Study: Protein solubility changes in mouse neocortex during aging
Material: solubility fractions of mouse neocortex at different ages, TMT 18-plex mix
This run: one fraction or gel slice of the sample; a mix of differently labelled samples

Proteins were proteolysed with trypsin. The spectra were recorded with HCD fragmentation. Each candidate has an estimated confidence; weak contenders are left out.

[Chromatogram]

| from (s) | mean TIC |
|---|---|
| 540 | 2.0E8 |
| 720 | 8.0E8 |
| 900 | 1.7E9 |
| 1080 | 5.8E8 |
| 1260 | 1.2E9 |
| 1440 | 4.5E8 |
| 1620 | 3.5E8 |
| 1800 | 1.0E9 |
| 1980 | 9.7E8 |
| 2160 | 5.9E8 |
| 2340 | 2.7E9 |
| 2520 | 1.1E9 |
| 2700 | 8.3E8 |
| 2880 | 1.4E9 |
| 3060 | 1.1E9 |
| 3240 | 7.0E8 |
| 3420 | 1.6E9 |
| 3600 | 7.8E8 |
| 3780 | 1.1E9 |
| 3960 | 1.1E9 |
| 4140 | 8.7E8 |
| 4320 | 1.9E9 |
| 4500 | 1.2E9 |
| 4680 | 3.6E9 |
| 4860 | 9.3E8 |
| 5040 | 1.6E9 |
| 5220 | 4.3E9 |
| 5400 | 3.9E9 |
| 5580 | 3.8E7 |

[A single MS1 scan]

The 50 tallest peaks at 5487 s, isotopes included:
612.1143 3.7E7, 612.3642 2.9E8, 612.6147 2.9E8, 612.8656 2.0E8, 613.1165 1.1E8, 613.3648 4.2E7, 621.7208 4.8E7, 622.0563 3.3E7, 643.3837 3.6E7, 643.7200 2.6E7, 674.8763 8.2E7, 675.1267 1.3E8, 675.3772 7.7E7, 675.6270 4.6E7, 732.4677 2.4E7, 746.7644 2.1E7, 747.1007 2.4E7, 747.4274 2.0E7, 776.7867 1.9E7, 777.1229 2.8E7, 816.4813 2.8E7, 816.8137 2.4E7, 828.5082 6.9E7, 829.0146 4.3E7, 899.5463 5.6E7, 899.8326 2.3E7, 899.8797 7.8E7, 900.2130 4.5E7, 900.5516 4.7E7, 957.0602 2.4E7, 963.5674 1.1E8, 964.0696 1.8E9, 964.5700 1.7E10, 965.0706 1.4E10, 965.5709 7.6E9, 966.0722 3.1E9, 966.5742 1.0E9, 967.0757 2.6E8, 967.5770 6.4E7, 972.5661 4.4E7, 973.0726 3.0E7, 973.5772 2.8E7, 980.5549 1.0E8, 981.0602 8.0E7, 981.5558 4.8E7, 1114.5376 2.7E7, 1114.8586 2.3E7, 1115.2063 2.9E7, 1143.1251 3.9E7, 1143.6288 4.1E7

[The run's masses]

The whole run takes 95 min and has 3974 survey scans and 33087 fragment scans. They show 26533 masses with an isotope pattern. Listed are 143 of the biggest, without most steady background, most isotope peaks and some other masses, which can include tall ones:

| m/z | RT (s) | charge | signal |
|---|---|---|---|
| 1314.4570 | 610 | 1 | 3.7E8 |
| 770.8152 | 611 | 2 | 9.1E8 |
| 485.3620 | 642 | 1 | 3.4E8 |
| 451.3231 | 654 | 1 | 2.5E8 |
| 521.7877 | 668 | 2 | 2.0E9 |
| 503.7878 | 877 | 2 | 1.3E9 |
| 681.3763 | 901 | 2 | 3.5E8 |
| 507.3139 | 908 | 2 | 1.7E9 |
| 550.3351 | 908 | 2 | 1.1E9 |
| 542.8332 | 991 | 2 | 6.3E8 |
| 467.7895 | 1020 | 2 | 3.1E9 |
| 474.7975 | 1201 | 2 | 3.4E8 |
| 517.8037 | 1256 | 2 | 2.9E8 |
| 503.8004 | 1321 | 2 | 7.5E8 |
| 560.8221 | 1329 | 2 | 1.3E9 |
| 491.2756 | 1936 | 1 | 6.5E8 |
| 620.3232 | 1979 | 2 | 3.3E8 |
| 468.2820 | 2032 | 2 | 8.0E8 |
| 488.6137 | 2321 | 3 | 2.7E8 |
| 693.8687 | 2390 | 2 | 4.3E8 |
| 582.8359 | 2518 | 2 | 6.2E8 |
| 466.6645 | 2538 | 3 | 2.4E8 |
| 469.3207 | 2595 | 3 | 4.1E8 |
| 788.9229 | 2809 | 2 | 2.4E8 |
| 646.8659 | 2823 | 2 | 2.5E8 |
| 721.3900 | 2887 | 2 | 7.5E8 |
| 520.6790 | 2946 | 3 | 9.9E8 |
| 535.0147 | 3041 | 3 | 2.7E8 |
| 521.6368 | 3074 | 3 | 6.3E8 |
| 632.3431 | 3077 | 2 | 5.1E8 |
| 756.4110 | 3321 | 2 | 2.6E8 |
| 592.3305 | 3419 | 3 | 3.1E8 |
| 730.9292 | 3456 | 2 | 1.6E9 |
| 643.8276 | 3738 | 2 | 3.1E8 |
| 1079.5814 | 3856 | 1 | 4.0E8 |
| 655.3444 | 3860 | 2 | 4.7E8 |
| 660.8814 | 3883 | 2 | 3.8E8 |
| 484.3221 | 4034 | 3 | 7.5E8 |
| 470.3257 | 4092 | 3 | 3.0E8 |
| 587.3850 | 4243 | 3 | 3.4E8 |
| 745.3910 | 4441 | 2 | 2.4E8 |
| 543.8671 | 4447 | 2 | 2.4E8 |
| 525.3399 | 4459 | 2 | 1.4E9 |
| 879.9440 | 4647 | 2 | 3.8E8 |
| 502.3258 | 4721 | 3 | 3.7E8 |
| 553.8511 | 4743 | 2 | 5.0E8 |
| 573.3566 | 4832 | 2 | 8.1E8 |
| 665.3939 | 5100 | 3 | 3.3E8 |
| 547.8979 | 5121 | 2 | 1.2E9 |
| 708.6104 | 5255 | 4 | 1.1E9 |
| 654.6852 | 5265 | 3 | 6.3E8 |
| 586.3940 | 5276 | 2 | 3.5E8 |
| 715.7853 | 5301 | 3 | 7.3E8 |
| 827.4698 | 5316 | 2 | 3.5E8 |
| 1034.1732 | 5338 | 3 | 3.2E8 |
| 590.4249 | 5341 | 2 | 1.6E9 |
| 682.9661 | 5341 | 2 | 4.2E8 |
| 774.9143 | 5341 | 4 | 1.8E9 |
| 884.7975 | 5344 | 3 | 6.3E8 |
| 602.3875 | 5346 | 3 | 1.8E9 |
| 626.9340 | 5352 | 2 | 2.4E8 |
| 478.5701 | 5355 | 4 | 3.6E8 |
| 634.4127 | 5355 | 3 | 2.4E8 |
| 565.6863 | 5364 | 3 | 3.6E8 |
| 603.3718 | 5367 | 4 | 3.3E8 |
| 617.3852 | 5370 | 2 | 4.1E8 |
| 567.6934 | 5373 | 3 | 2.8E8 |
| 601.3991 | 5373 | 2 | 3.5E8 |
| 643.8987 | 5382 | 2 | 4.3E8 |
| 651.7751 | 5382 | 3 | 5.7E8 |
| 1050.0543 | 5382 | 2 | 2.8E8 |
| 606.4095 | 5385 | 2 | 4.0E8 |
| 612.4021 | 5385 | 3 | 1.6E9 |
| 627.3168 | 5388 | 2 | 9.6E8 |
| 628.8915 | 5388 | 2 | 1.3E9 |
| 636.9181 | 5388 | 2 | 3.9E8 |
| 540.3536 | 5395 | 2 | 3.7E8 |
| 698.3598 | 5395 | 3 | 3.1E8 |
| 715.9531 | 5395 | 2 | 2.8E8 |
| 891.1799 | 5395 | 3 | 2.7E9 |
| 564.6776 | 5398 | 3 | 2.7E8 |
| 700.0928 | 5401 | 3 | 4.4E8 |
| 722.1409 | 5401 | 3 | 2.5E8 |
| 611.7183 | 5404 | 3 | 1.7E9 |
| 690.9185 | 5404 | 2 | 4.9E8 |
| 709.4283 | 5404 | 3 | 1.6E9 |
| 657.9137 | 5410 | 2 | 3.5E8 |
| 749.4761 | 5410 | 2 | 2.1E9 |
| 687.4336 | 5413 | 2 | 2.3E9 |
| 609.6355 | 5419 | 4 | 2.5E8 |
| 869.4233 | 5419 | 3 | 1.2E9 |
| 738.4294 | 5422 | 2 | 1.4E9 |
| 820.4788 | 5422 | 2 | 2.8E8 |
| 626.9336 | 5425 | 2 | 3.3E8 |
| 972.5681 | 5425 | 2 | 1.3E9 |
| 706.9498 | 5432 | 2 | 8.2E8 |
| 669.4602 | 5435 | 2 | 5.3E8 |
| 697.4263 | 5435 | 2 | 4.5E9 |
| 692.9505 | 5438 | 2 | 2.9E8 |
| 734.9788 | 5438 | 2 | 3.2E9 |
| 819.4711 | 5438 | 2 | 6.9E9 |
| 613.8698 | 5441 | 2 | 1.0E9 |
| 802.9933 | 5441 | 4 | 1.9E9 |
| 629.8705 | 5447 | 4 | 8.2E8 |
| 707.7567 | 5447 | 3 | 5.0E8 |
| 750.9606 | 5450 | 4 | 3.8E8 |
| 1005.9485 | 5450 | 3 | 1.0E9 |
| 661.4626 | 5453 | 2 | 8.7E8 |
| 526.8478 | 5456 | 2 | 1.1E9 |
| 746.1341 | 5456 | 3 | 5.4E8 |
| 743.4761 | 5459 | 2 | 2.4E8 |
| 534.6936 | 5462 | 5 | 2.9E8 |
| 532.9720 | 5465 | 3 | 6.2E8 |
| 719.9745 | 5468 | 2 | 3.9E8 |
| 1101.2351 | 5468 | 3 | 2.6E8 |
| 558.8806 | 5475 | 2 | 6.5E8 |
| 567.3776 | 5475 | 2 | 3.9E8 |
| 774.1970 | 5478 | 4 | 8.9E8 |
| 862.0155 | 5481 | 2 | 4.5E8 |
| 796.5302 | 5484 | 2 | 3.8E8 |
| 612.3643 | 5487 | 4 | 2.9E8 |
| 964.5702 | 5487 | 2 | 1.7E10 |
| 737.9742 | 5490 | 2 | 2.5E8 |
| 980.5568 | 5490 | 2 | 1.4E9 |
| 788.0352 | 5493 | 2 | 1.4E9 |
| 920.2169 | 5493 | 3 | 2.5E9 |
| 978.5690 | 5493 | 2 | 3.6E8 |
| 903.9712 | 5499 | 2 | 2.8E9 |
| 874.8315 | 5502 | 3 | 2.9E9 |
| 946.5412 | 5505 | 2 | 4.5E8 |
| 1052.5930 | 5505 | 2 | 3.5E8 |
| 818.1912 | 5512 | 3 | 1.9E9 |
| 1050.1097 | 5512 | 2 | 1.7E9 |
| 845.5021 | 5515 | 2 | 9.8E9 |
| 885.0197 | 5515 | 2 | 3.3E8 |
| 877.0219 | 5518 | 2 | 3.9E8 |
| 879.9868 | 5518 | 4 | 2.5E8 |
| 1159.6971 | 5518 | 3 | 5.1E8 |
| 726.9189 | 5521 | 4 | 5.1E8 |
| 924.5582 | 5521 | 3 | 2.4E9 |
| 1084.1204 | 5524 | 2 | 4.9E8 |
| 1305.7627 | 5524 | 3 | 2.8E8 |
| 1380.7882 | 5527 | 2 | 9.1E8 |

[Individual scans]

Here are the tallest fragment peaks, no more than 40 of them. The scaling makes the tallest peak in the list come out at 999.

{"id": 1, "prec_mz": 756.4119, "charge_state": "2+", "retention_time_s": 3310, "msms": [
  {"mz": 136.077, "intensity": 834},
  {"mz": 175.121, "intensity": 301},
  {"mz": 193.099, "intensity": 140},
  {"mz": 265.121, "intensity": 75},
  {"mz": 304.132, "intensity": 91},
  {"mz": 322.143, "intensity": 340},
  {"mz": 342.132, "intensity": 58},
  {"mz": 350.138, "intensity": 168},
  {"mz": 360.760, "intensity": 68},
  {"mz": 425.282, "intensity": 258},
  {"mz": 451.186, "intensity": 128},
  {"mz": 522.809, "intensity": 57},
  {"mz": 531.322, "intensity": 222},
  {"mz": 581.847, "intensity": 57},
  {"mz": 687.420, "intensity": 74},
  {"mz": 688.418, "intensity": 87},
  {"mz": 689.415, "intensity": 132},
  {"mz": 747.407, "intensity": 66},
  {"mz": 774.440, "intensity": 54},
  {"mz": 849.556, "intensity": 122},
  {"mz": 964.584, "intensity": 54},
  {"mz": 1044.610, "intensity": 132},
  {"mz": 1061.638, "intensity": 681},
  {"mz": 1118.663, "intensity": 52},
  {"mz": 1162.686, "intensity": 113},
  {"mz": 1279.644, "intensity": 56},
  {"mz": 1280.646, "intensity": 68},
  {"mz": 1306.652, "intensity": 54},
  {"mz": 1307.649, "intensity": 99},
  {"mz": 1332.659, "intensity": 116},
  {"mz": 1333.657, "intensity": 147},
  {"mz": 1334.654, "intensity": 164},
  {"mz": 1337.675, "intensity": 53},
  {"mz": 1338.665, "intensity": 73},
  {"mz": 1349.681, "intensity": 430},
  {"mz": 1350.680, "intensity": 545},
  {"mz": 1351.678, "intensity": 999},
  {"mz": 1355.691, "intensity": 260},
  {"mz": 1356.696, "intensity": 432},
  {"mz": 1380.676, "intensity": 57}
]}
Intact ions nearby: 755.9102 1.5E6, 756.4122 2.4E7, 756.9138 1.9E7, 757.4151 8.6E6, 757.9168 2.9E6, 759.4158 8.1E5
Best candidate: (ac)-SGYTPDEK(tmtpro)LR (0.99)
Protein: NADH dehydrogenase [ubiquinone] 1 beta subcomplex subunit 6 (Ndufb6, Q3UIU2)
Assignments:
136.077: imm(Y)
175.121: y1
265.121: internal YT
322.143: a3
342.132: internal PDE
350.138: b3
451.186: b4
522.809: y6-NH3(2+)
531.322: y6(2+)
581.847: y7(2+)
747.407: precursor-H2O(2+)
774.440: internal PDEK(tmtpro)
849.556: y4
964.584: y5
1044.610: y6-NH3
1061.638: y6
1162.686: y7

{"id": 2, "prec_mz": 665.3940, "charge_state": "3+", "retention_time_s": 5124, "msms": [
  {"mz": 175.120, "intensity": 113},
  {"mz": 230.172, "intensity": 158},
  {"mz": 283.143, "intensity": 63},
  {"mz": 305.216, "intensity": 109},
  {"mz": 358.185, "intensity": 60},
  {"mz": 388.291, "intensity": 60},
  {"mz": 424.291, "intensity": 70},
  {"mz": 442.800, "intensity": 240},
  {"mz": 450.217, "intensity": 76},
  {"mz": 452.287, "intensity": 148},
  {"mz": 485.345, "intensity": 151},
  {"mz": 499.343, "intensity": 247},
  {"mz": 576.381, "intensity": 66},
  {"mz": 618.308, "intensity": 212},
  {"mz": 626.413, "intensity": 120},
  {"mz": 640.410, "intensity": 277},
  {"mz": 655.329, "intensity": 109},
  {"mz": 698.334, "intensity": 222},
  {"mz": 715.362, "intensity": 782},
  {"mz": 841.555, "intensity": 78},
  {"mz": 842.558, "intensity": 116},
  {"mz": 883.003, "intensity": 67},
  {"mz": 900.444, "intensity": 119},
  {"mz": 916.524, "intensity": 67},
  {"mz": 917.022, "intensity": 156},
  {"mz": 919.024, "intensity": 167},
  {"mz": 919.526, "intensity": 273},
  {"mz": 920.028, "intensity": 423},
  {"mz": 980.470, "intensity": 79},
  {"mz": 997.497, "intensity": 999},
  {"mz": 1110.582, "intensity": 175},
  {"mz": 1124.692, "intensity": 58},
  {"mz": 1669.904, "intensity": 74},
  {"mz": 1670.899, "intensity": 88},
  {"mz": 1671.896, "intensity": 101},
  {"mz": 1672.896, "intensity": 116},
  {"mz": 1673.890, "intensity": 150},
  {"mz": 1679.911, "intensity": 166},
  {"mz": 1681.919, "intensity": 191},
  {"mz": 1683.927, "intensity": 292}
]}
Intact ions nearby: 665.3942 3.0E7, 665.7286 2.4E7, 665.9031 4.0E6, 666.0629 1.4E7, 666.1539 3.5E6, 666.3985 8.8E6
Best candidate: (tmtpro)-FK(tmtpro)LPGQPPASMGR (0.99)
Protein: Rab GDP dissociation inhibitor beta (Gdi2, Q61598)
Assignments:
175.120: y1
283.143: internal PGQ
305.216: whole tag
358.185: y7(2+)
424.291: a1
442.800: b2(2+)
450.217: y4
452.287: b1
499.343: b3(2+)
576.381: b5(2+)
618.308: y6
640.410: b6(2+)
698.334: y7-NH3
715.362: y7
900.444: y9
980.470: y10-NH3
997.497: y10
1110.582: y11

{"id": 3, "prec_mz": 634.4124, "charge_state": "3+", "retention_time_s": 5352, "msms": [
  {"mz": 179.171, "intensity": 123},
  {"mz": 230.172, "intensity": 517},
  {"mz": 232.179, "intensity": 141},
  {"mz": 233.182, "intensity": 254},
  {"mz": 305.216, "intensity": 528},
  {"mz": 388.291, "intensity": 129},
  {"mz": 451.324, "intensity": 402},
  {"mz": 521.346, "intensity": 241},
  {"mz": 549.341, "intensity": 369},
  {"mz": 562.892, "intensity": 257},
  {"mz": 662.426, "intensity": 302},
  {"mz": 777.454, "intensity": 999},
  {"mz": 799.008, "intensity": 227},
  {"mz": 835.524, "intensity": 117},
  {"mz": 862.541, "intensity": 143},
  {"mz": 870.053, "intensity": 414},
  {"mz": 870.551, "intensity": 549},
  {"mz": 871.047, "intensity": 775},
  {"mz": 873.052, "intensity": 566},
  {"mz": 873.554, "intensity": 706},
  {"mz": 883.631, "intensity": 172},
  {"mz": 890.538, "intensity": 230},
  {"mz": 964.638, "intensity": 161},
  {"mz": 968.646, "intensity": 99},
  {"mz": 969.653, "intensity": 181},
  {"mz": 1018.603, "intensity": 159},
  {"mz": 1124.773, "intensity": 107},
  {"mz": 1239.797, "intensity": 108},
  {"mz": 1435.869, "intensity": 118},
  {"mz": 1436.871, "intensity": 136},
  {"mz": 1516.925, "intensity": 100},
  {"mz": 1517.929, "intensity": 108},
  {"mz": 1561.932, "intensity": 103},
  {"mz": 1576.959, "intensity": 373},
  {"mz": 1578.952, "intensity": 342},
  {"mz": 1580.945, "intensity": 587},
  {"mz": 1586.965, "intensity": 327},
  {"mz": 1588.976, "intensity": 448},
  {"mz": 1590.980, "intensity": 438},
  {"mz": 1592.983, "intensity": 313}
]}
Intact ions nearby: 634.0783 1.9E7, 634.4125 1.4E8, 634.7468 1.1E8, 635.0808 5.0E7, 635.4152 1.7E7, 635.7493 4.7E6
Best candidate: (tmtpro)-PFLDIQK(tmtpro)K(tmtpro) (0.99)
Protein: NADH dehydrogenase [ubiquinone] iron-sulfur protein 5 (Ndufs5, Q99LY9)
Assignments:
305.216: whole tag
451.324: y1
521.346: a2
549.341: b2
562.892: y4(2+)
662.426: b3
777.454: b4
862.541: a5
883.631: y2
890.538: b5
1018.603: b6
1124.773: y4
1239.797: y5

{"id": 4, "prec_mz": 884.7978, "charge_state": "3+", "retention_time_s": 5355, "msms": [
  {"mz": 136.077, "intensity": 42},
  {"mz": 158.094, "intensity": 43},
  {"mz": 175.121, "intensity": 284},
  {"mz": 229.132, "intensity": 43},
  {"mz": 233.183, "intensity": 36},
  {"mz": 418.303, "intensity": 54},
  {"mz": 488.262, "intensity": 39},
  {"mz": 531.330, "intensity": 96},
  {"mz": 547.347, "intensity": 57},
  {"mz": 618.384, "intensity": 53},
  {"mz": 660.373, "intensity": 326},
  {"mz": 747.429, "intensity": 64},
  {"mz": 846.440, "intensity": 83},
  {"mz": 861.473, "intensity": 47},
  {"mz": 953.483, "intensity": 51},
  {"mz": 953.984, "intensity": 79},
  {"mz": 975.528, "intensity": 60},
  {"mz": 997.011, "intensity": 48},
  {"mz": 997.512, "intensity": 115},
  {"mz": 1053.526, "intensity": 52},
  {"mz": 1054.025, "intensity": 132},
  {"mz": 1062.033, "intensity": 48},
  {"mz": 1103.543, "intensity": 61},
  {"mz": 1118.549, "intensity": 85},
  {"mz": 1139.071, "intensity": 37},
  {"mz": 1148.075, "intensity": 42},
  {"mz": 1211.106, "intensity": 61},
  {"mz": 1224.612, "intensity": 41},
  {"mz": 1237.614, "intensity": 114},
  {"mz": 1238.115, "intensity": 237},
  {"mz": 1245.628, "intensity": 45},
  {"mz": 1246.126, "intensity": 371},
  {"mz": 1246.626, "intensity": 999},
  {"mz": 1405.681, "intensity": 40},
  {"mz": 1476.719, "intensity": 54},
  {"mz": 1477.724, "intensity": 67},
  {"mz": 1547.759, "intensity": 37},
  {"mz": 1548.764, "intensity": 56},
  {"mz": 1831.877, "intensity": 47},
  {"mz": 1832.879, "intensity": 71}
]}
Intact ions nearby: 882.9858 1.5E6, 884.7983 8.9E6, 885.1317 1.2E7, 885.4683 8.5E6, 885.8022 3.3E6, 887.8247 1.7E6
Best candidate: (tmtpro)-LEAENNLAAYRQEADEATLAR (0.99)
Protein: Glial fibrillary acidic protein (Gfap, P03995)
Assignments:
136.077: imm(Y)
158.094: y1-NH3
175.121: y1
229.132: y2-NH3
418.303: b1
531.330: y5
547.347: b2
618.384: b3
660.373: y6
747.429: b4
846.440: y8
861.473: b5
953.483: y17(2+)
953.984: y17(2+) isotope
997.011: b15(2+)
1053.526: y19(2+)
1103.543: y10
1139.071: b18-NH3(2+)
1405.681: y12-NH3
1476.719: y13-NH3
1477.724: y13-NH3 isotope
1547.759: y14-NH3
1548.764: y14-NH3 isotope

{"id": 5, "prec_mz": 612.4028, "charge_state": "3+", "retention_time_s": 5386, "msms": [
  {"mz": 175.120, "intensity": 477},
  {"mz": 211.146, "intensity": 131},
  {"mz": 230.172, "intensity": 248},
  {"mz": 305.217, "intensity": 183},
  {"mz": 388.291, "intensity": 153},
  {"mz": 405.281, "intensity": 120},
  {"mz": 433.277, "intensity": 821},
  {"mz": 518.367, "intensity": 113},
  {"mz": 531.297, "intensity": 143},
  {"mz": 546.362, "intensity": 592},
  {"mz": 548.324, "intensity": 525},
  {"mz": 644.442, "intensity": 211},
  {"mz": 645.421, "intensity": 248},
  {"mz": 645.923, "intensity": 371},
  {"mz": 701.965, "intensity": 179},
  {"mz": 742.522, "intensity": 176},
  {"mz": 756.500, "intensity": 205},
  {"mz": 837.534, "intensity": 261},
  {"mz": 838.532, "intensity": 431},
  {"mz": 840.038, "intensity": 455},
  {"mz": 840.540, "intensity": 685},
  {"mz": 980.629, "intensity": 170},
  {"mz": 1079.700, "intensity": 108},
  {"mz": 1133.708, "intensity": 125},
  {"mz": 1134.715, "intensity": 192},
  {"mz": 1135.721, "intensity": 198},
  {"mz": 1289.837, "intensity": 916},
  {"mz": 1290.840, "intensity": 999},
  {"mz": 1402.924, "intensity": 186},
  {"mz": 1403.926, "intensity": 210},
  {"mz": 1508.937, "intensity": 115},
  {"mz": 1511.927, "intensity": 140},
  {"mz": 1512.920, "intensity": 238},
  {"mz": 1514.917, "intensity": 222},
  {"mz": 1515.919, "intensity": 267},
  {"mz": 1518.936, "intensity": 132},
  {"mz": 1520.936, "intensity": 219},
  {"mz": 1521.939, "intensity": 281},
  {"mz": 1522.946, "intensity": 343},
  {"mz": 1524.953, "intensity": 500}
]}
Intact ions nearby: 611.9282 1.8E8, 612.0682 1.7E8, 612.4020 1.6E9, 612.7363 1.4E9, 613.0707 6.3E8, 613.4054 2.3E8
Best candidate: (tmtpro)-QLPLVK(tmtpro)PYLR (0.99)
Protein: Clathrin heavy chain 1 (Cltc, Q68FD5)
Assignments:
175.120: y1
211.146: internal LP
305.217: whole tag
405.281: a1
433.277: b1
518.367: a2
531.297: y4-NH3
546.362: b2
548.324: y4
644.442: b6(2+)
645.421: y8(2+)
645.923: y8(2+) isotope
701.965: y9(2+)
742.522: internal PLVK(tmtpro)
756.500: b4
980.629: y5
1079.700: y6
1289.837: y8
1290.840: y8 isotope
1402.924: y9
1403.926: y9 isotope

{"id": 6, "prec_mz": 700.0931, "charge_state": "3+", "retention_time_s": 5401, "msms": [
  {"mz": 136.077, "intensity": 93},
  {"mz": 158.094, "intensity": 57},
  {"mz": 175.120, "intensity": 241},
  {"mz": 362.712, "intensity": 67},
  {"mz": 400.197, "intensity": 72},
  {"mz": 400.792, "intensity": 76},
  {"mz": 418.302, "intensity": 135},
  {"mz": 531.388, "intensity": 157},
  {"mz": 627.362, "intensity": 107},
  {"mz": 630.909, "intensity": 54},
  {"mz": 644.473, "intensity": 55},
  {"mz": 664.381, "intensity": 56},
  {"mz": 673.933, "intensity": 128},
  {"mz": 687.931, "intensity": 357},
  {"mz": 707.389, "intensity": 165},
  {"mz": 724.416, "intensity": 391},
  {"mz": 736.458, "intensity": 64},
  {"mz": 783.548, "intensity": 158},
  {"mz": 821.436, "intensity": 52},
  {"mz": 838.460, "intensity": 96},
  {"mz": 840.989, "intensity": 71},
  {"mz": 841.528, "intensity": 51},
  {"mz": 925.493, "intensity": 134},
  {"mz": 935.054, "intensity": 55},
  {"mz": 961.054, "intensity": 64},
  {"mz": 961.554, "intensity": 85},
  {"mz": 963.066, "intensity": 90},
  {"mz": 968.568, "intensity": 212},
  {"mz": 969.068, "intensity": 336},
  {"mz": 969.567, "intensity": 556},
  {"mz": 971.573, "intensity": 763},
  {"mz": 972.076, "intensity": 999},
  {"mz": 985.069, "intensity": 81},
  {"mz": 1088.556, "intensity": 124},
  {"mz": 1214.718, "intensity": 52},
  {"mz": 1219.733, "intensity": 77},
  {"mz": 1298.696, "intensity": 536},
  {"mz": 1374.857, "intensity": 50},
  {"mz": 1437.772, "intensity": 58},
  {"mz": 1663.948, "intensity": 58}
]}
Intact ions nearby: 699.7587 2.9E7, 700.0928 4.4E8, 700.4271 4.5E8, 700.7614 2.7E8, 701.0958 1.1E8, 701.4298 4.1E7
Best candidate: (tmtpro)-ILIRPLYSNPPLNGAR (0.99)
Protein: Aspartate aminotransferase, mitochondrial (Got2, P05202)
Assignments:
136.077: imm(Y)
158.094: y1-NH3
175.120: y1
362.712: y7(2+)
400.197: y4-NH3
400.792: b4(2+)
418.302: b1
531.388: b2
627.362: y6
630.909: b8(2+)
644.473: b3
687.931: b9(2+)
707.389: y7-NH3
724.416: y7
736.458: b10(2+)
783.548: b4-NH3
821.436: y8-NH3
838.460: y8
840.989: y15(2+)
841.528: b12(2+)
925.493: y9
1088.556: y10
1298.696: y12
1374.857: b9
1437.772: y13-NH3
1663.948: y15-NH3

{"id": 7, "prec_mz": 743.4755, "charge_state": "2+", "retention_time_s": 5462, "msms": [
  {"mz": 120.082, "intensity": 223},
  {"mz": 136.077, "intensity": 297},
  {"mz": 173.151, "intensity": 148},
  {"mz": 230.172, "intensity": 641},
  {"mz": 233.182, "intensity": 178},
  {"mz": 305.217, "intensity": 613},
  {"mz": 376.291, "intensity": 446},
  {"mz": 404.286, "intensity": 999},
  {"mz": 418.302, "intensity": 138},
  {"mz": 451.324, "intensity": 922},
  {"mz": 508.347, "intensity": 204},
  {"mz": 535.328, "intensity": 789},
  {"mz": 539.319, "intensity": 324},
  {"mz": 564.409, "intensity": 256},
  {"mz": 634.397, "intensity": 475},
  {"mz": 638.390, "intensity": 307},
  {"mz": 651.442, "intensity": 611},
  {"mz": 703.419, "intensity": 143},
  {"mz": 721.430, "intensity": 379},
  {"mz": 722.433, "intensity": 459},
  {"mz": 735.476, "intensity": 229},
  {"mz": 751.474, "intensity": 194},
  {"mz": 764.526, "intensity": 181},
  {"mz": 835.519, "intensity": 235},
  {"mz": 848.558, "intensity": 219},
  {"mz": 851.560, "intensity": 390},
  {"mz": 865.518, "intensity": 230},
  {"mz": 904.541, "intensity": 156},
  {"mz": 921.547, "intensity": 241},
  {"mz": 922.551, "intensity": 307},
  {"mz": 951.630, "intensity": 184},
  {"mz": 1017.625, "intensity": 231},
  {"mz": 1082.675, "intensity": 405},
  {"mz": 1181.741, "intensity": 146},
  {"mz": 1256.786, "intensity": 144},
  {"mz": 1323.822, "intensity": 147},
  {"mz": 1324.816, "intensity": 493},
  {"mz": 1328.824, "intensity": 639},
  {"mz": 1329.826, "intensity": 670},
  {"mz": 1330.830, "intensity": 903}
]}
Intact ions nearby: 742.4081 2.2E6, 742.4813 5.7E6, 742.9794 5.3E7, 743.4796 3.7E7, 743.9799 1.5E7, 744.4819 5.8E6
Best candidate: (tmtpro)-SFVLNLGK(tmtpro) (0.90)
Protein: Galectin-1 (Lgals1, P16045)
Assignments:
120.082: imm(F)
305.217: whole tag
451.324: y1
508.347: y2
539.319: b2
638.390: b3
735.476: y4
751.474: b4
848.558: y5
865.518: b5
Probably co-isolated: (tmtpro)-VMVSISLK(tmtpro), charge 2, m/z 742.97; its peaks: b2 535.328, y2 564.409, b3 634.397, y3 651.442, b4 721.430, y4 764.526, y5 851.560, b6 921.547

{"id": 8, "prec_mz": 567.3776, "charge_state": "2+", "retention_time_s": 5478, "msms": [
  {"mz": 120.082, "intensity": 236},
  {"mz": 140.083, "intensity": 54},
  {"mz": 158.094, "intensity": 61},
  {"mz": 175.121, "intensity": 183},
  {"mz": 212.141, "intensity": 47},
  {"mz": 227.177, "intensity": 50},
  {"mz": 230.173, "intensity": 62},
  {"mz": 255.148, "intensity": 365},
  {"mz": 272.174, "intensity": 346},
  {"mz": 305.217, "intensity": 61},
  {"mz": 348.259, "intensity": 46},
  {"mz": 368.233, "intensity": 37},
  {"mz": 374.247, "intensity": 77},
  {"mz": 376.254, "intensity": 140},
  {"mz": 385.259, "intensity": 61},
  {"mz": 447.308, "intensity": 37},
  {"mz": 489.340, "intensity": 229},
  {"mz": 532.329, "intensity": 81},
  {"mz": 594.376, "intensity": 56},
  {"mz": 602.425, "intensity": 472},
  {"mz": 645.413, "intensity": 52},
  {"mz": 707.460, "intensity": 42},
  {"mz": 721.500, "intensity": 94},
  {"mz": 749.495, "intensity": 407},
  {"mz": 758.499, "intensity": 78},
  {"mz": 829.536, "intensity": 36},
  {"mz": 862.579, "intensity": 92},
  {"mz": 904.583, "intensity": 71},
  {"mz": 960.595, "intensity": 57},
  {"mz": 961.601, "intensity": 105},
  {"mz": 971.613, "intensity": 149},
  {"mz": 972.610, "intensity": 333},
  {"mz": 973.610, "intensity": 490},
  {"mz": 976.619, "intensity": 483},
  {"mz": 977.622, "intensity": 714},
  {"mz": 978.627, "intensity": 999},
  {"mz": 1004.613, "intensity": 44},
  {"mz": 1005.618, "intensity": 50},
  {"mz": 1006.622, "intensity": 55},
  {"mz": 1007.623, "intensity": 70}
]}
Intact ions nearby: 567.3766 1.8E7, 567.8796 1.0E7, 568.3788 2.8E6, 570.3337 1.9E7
Best candidate: (tmtpro)-ALLFIPR (0.90) or (tmtpro)-AILFLPR (0.05)
Mass alone cannot separate the I and L versions.
Protein: Heat shock protein HSP 90-beta (Hsp90ab1, P11499) (or a close relative)
Assignments for the first candidate:
120.082: imm(F)
158.094: y1-NH3
175.121: y1
227.177: internal LL
255.148: y2-NH3
272.174: y2
305.217: whole tag
348.259: a1
368.233: y3-NH3
374.247: internal LLF
376.254: b1
385.259: y3
489.340: b2
532.329: y4
602.425: b3
645.413: y5
721.500: a4
749.495: b4
758.499: y6
862.579: b5

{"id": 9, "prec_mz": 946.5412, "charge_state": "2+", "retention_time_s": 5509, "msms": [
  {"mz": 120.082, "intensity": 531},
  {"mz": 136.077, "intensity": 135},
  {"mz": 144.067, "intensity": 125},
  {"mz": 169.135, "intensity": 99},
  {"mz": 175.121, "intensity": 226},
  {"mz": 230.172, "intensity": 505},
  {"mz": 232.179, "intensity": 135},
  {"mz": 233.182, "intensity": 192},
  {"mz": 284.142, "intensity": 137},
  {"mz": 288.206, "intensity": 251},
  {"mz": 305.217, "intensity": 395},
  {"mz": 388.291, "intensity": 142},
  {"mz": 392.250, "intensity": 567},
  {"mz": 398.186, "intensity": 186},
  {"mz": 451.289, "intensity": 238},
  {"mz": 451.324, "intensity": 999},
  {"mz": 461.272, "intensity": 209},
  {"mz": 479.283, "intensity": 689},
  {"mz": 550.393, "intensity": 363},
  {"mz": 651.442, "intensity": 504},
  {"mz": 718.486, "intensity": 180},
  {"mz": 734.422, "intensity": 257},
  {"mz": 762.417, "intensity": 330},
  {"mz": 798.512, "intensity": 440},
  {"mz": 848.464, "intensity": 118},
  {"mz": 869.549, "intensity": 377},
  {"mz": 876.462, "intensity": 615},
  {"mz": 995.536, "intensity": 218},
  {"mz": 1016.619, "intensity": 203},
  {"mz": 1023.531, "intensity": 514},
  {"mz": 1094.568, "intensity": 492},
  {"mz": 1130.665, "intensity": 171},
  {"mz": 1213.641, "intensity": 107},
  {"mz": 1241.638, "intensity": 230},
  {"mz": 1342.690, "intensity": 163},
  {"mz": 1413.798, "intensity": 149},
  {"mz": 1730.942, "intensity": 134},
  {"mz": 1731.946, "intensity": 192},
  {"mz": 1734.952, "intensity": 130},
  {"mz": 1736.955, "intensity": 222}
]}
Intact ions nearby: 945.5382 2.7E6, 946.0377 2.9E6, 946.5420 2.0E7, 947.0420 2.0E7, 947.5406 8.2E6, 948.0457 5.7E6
Best candidate: (tmtpro)-SSPWNFAFTVK(tmtpro) (0.99)
Protein: Erythrocyte membrane protein band 4.1 like 1 (Epb41l1, E9PV14)
Assignments:
120.082: imm(F)
284.142: internal PW
305.217: whole tag
392.250: b1
398.186: internal PWN
451.289: a2
451.324: y1
461.272: b2-H2O
479.283: b2
550.393: y2
651.442: y3
734.422: a4
762.417: b4
798.512: y4
848.464: a5
869.549: y5
876.462: b5
995.536: a6
1016.619: y6
1023.531: b6
1094.568: b7
1130.665: y7
1213.641: a8
1241.638: b8
1342.690: b9
1413.798: y9

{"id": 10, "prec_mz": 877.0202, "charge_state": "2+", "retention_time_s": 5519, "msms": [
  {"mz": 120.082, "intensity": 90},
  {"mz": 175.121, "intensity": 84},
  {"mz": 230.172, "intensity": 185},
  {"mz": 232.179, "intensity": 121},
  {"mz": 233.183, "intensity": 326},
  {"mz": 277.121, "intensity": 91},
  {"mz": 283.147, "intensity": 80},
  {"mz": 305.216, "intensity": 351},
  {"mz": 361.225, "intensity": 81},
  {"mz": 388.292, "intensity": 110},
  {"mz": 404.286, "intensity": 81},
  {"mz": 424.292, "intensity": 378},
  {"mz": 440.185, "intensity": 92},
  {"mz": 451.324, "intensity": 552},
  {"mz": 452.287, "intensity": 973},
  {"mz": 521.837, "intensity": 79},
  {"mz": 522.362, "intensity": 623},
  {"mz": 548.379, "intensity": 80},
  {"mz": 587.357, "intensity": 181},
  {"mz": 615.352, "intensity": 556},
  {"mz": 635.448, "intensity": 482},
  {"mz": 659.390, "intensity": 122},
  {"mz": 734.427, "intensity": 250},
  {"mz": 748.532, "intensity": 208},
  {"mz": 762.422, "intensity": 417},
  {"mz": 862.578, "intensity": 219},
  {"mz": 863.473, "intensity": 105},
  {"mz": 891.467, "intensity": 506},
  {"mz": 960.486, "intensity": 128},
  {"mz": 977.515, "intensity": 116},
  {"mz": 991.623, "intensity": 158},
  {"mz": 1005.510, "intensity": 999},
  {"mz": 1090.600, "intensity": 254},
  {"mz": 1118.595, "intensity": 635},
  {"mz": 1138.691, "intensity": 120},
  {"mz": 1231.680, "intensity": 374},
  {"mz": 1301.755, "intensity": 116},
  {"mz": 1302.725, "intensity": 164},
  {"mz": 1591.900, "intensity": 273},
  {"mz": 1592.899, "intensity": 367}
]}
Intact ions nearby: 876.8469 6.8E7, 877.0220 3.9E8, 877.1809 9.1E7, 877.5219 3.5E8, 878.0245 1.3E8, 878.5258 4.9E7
Best candidate: (tmtpro)-FYFENLLAK(tmtpro) (0.99)
Protein: Calcium/calmodulin-dependent protein kinase type II subunit beta (Camk2b, P28652)
Assignments:
120.082: imm(F)
277.121: internal FE
305.216: whole tag
424.292: a1
440.185: internal YFE
451.324: y1
452.287: b1
522.362: y2
587.357: a2
615.352: b2
635.448: y3
734.427: a3
748.532: y4
762.422: b3
862.578: y5
863.473: a4
891.467: b4
977.515: a5
991.623: y6
1005.510: b5
1090.600: a6
1118.595: b6
1138.691: y7
1231.680: b7
1301.755: y8
1302.725: b8

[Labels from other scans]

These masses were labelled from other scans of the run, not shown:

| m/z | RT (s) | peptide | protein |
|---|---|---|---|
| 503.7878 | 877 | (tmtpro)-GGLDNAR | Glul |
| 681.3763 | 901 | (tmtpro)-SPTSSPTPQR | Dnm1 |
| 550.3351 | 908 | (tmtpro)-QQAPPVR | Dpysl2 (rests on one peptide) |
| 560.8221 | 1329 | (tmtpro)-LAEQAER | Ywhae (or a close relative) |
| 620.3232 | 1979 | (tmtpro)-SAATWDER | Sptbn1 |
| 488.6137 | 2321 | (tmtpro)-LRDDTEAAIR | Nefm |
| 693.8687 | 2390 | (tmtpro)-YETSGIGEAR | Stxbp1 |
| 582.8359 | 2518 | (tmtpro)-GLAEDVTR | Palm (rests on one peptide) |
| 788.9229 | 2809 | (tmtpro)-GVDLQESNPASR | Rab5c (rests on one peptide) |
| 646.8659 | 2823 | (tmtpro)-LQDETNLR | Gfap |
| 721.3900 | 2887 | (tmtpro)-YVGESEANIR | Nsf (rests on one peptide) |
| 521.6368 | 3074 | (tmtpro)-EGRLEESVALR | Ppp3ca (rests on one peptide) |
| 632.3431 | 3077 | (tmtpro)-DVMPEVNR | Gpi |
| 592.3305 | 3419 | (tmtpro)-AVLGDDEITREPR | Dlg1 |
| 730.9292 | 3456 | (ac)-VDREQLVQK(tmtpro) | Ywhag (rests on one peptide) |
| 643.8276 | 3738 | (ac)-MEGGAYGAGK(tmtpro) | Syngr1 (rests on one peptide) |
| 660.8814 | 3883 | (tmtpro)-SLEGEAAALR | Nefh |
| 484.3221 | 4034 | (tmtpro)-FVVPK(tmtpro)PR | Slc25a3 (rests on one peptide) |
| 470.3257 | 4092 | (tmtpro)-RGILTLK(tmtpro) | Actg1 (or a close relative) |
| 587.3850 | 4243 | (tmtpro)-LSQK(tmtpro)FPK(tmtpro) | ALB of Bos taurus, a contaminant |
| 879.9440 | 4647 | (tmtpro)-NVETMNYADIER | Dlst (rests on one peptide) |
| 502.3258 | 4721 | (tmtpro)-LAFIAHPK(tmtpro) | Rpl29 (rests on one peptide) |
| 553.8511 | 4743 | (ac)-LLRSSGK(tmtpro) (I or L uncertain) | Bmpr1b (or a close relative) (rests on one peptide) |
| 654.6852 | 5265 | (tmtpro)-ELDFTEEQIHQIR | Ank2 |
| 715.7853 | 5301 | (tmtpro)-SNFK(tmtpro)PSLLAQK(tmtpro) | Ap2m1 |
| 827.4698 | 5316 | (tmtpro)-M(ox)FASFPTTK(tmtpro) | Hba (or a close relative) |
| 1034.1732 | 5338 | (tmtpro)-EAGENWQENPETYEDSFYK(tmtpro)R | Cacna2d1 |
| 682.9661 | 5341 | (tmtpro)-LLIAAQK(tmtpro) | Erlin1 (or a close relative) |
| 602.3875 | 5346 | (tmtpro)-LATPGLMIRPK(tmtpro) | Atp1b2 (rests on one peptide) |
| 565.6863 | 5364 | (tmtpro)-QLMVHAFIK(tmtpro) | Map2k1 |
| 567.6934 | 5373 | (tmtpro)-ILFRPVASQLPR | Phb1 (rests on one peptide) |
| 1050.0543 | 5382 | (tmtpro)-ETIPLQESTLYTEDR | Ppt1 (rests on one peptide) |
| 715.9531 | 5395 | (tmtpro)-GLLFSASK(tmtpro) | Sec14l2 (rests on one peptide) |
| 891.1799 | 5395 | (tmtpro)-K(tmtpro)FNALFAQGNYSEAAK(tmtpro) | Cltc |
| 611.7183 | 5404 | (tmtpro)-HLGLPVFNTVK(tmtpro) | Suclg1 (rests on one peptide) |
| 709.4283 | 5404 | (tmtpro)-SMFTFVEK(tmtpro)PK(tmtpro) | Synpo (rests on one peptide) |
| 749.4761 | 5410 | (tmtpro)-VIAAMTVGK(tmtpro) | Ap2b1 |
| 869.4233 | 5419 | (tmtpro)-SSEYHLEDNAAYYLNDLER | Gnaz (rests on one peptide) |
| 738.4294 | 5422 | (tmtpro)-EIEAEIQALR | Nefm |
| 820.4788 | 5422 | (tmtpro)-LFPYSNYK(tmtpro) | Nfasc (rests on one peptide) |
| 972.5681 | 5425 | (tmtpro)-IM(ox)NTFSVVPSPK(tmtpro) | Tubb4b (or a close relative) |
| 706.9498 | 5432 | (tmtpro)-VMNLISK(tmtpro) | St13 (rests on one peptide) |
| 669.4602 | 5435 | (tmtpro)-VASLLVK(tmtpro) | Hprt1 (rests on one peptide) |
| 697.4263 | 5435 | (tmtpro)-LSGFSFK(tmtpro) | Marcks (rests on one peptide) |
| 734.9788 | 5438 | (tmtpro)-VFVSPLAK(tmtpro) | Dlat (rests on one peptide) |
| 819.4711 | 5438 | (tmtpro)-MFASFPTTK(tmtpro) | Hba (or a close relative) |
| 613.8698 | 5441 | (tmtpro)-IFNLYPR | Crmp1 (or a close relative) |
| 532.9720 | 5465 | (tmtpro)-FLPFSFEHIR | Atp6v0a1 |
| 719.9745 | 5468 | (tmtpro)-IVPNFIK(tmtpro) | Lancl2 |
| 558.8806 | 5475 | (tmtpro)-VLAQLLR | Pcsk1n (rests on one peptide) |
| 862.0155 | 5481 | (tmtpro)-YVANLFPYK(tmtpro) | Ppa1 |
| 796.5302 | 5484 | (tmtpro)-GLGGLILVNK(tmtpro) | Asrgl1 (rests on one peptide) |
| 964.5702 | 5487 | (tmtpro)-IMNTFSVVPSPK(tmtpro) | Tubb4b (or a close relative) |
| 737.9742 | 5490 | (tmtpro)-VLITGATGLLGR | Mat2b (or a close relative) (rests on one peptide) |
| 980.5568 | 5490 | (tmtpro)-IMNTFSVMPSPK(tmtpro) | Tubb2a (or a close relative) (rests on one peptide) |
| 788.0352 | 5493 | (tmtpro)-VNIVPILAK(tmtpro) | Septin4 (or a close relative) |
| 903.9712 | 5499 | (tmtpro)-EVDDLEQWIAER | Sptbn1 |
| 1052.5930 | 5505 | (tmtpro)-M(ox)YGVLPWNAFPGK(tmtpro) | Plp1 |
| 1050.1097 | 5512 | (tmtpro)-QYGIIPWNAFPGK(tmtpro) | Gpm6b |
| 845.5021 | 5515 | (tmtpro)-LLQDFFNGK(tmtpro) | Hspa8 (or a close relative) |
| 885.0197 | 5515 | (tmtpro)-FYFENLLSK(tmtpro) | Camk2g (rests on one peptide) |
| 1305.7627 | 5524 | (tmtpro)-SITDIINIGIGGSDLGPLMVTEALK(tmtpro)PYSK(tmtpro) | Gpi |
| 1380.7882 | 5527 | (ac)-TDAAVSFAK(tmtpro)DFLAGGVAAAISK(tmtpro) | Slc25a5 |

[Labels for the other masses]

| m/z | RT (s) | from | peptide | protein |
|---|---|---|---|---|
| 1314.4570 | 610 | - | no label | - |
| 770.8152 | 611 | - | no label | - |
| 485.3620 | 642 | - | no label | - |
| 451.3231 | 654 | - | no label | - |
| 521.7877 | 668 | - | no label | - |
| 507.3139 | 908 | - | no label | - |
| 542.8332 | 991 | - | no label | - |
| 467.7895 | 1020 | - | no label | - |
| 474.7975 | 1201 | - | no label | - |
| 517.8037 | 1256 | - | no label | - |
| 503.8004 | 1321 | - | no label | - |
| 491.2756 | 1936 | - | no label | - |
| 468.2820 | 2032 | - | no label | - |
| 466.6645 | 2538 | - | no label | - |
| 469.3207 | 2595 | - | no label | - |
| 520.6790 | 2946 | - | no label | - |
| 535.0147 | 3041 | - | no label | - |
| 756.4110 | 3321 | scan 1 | (ac)-SGYTPDEK(tmtpro)LR | Ndufb6 |
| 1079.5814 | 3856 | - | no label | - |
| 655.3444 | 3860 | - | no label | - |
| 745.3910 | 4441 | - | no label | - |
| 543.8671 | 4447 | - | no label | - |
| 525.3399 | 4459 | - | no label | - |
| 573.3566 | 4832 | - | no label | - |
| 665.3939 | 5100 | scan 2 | (tmtpro)-FK(tmtpro)LPGQPPASMGR | Gdi2 |
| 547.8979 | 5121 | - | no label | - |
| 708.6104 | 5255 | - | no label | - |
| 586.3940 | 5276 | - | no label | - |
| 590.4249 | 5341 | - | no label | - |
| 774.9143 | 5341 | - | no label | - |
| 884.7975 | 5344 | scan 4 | (tmtpro)-LEAENNLAAYRQEADEATLAR | Gfap |
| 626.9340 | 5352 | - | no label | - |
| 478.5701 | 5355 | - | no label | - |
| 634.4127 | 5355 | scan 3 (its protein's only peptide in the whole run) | (tmtpro)-PFLDIQK(tmtpro)K(tmtpro) | Ndufs5 (rests on one peptide) |
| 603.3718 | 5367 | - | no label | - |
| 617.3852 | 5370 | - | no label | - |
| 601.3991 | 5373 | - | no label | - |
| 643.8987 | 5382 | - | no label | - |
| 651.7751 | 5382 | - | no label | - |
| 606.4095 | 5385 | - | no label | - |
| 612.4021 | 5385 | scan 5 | (tmtpro)-QLPLVK(tmtpro)PYLR | Cltc |
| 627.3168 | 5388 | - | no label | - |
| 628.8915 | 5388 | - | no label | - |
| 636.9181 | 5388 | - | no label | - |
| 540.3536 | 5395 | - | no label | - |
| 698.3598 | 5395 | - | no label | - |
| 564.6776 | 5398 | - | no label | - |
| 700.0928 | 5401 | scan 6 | (tmtpro)-ILIRPLYSNPPLNGAR | Got2 |
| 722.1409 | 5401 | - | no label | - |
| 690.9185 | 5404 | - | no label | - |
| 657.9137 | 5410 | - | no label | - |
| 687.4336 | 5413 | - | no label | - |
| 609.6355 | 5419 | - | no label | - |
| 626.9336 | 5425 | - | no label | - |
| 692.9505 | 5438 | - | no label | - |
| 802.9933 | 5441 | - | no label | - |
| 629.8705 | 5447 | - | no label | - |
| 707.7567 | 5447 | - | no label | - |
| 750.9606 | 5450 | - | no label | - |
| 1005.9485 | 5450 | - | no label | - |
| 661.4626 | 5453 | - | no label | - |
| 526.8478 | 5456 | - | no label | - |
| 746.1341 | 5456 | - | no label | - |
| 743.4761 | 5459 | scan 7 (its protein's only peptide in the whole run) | (tmtpro)-SFVLNLGK(tmtpro) | Lgals1 (rests on one peptide) |
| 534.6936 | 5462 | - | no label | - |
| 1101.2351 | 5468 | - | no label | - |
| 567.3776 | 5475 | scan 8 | (tmtpro)-ALLFIPR | Hsp90ab1 (or a close relative) |
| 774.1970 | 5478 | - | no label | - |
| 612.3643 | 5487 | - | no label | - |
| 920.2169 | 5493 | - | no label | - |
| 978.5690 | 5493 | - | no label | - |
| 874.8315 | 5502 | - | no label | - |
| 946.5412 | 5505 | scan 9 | (tmtpro)-SSPWNFAFTVK(tmtpro) | Epb41l1 |
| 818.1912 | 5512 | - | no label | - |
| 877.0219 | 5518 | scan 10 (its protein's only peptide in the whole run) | (tmtpro)-FYFENLLAK(tmtpro) | Camk2b (rests on one peptide) |
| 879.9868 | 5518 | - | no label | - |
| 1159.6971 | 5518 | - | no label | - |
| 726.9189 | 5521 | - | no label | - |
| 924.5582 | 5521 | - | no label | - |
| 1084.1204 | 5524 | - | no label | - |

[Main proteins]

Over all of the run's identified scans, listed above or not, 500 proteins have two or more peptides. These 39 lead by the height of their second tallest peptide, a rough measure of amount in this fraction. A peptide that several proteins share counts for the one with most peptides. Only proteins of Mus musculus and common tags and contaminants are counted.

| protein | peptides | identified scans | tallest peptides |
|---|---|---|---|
| AP-2 complex subunit beta (Ap2b1, Q9DBG3) | 5 | 26 | 2.2E9 2.1E9 8.1E7 |
| Clathrin heavy chain 1 (Cltc, Q68FD5) | 4 | 7 | 2.7E9 1.6E9 7.1E6 |
| ADP/ATP translocase 2 (Slc25a5, P51881) | 2 | 32 | 1.9E9 9.1E8 |
| Spectrin beta chain, non-erythrocytic 1 (Sptbn1, Q62261) | 15 | 54 | 2.8E9 3.3E8 1.3E8 |
| Rab GDP dissociation inhibitor beta (Gdi2, Q61598) | 2 | 36 | 7.4E8 3.3E8 |
| Glucose-6-phosphate isomerase (Gpi, P06745) | 4 | 49 | 5.1E8 2.8E8 2.3E8 |
| Neurofilament medium polypeptide (Nefm, P08553) | 3 | 17 | 1.4E9 2.7E8 3.0E7 |
| Glial fibrillary acidic protein (Gfap, P03995) | 6 | 22 | 6.3E8 2.5E8 1.1E7 |
| Tubulin beta-4B chain (Tubb4b, P68372) (or a close relative) | 5 | 21 | 1.7E10 2.2E8 5.8E6 |
| Guanine nucleotide-binding protein G(s) subunit alpha isoforms short (Gnas, P63094) | 4 | 5 | 5.3E8 2.2E8 1.0E7 |
| Erythrocyte membrane protein band 4.1 like 1 (Epb41l1, E9PV14) | 4 | 10 | 4.5E8 2.0E8 5.2E6 |
| T-complex protein 1 subunit zeta (Cct6a, P80317) | 3 | 49 | 5.2E8 1.9E8 1.9E7 |
| Dynamin-1 (Dnm1, P39053) | 6 | 43 | 3.5E8 1.9E8 7.9E7 |
| Ankyrin-2 (Ank2, Q8C8R3) | 12 | 26 | 6.3E8 1.8E8 1.1E7 |
| SRC kinase signaling inhibitor 1 (Srcin1, A0A571BDG0) | 3 | 23 | 5.7E8 1.7E8 7.4E7 |
| Heat shock cognate 71 kDa protein (Hspa8, P63017) | 2 | 7 | 9.8E9 1.6E8 |
| Neurofilament heavy polypeptide (Nefh, P19246) | 6 | 20 | 3.8E8 1.5E8 8.6E6 |
| Mitochondrial nicotinamide adenine dinucleotide transporter SLC25A51 (Slc25a51, Q5HZI9) | 2 | 2 | 1.9E8 1.5E8 |
| Cullin-associated NEDD8-dissociated protein 1 (Cand1, Q6ZQ38) | 5 | 14 | 1.4E8 1.3E8 4.5E6 |
| Heat shock protein HSP 90-alpha (Hsp90aa1, P07901) | 3 | 98 | 1.3E8 1.2E8 5.0E7 |
| Dihydropyrimidinase-related protein 1 (Crmp1, P97427) | 2 | 5 | 1.0E9 1.2E8 |
| Tumor protein p63-regulated gene 1-like protein (Tprg1l, Q9DBS2) | 2 | 2 | 1.5E8 1.2E8 |
| Transcription elongation factor A protein-like 3 (Tceal3, Q8R0A5) | 3 | 55 | 1.2E8 1.1E8 3.8E6 |
| Tyrosine--tRNA ligase, cytoplasmic (Yars1, Q91WQ3) | 3 | 12 | 1.3E8 1.1E8 1.1E7 |
| Spectrin beta chain (Sptbn2, Q68FG2) | 6 | 30 | 1.8E8 9.6E7 3.5E7 |
| Clathrin coat assembly protein AP180 (Snap91, Q61548) | 3 | 13 | 1.1E8 9.6E7 1.4E6 |
| IQ motif and Sec7 domain 1 (Iqsec1, A0A1D5RM83) | 4 | 10 | 1.0E8 9.6E7 1.1E6 |
| 3-mercaptopyruvate sulfurtransferase (Mpst, Q99J99) | 2 | 22 | 1.0E8 7.6E7 |
| AP-2 complex subunit mu (Ap2m1, P84091) | 3 | 3 | 7.3E8 7.2E7 5.6E5 |
| Serine/threonine-protein phosphatase PGAM5, mitochondrial (Pgam5, Q8BX10) | 3 | 9 | 1.1E8 6.2E7 8.1E6 |
| Spectrin alpha chain, non-erythrocytic 1 (Sptan1, P16546) | 12 | 53 | 1.6E8 6.0E7 4.5E7 |
| Disks large-associated protein 3 (Dlgap3, Q6PFD5) | 2 | 7 | 7.1E7 6.0E7 |
| Sodium/potassium-transporting ATPase subunit alpha-2 (Atp1a2, Q6PIE5) | 4 | 13 | 1.9E8 5.3E7 2.8E6 |
| Lamin-B2 (Lmnb2, P21619) | 6 | 29 | 1.2E8 4.9E7 1.3E7 |
| LanC-like protein 2 (Lancl2, Q9JJK2) | 2 | 15 | 3.9E8 4.9E7 |
| V-type proton ATPase subunit G 2 (Atp6v1g2, Q9WTT4) | 2 | 54 | 5.5E7 4.8E7 |
| Alpha-internexin (Ina, P46660) | 5 | 19 | 5.7E7 4.7E7 1.2E7 |
| Protein bassoon (Bsn, O88737) | 5 | 7 | 5.7E7 4.7E7 1.9E7 |
| AP-3 complex subunit beta-2 (Ap3b2, Q9JME5) | 3 | 14 | 4.8E7 4.6E7 1.5E7 |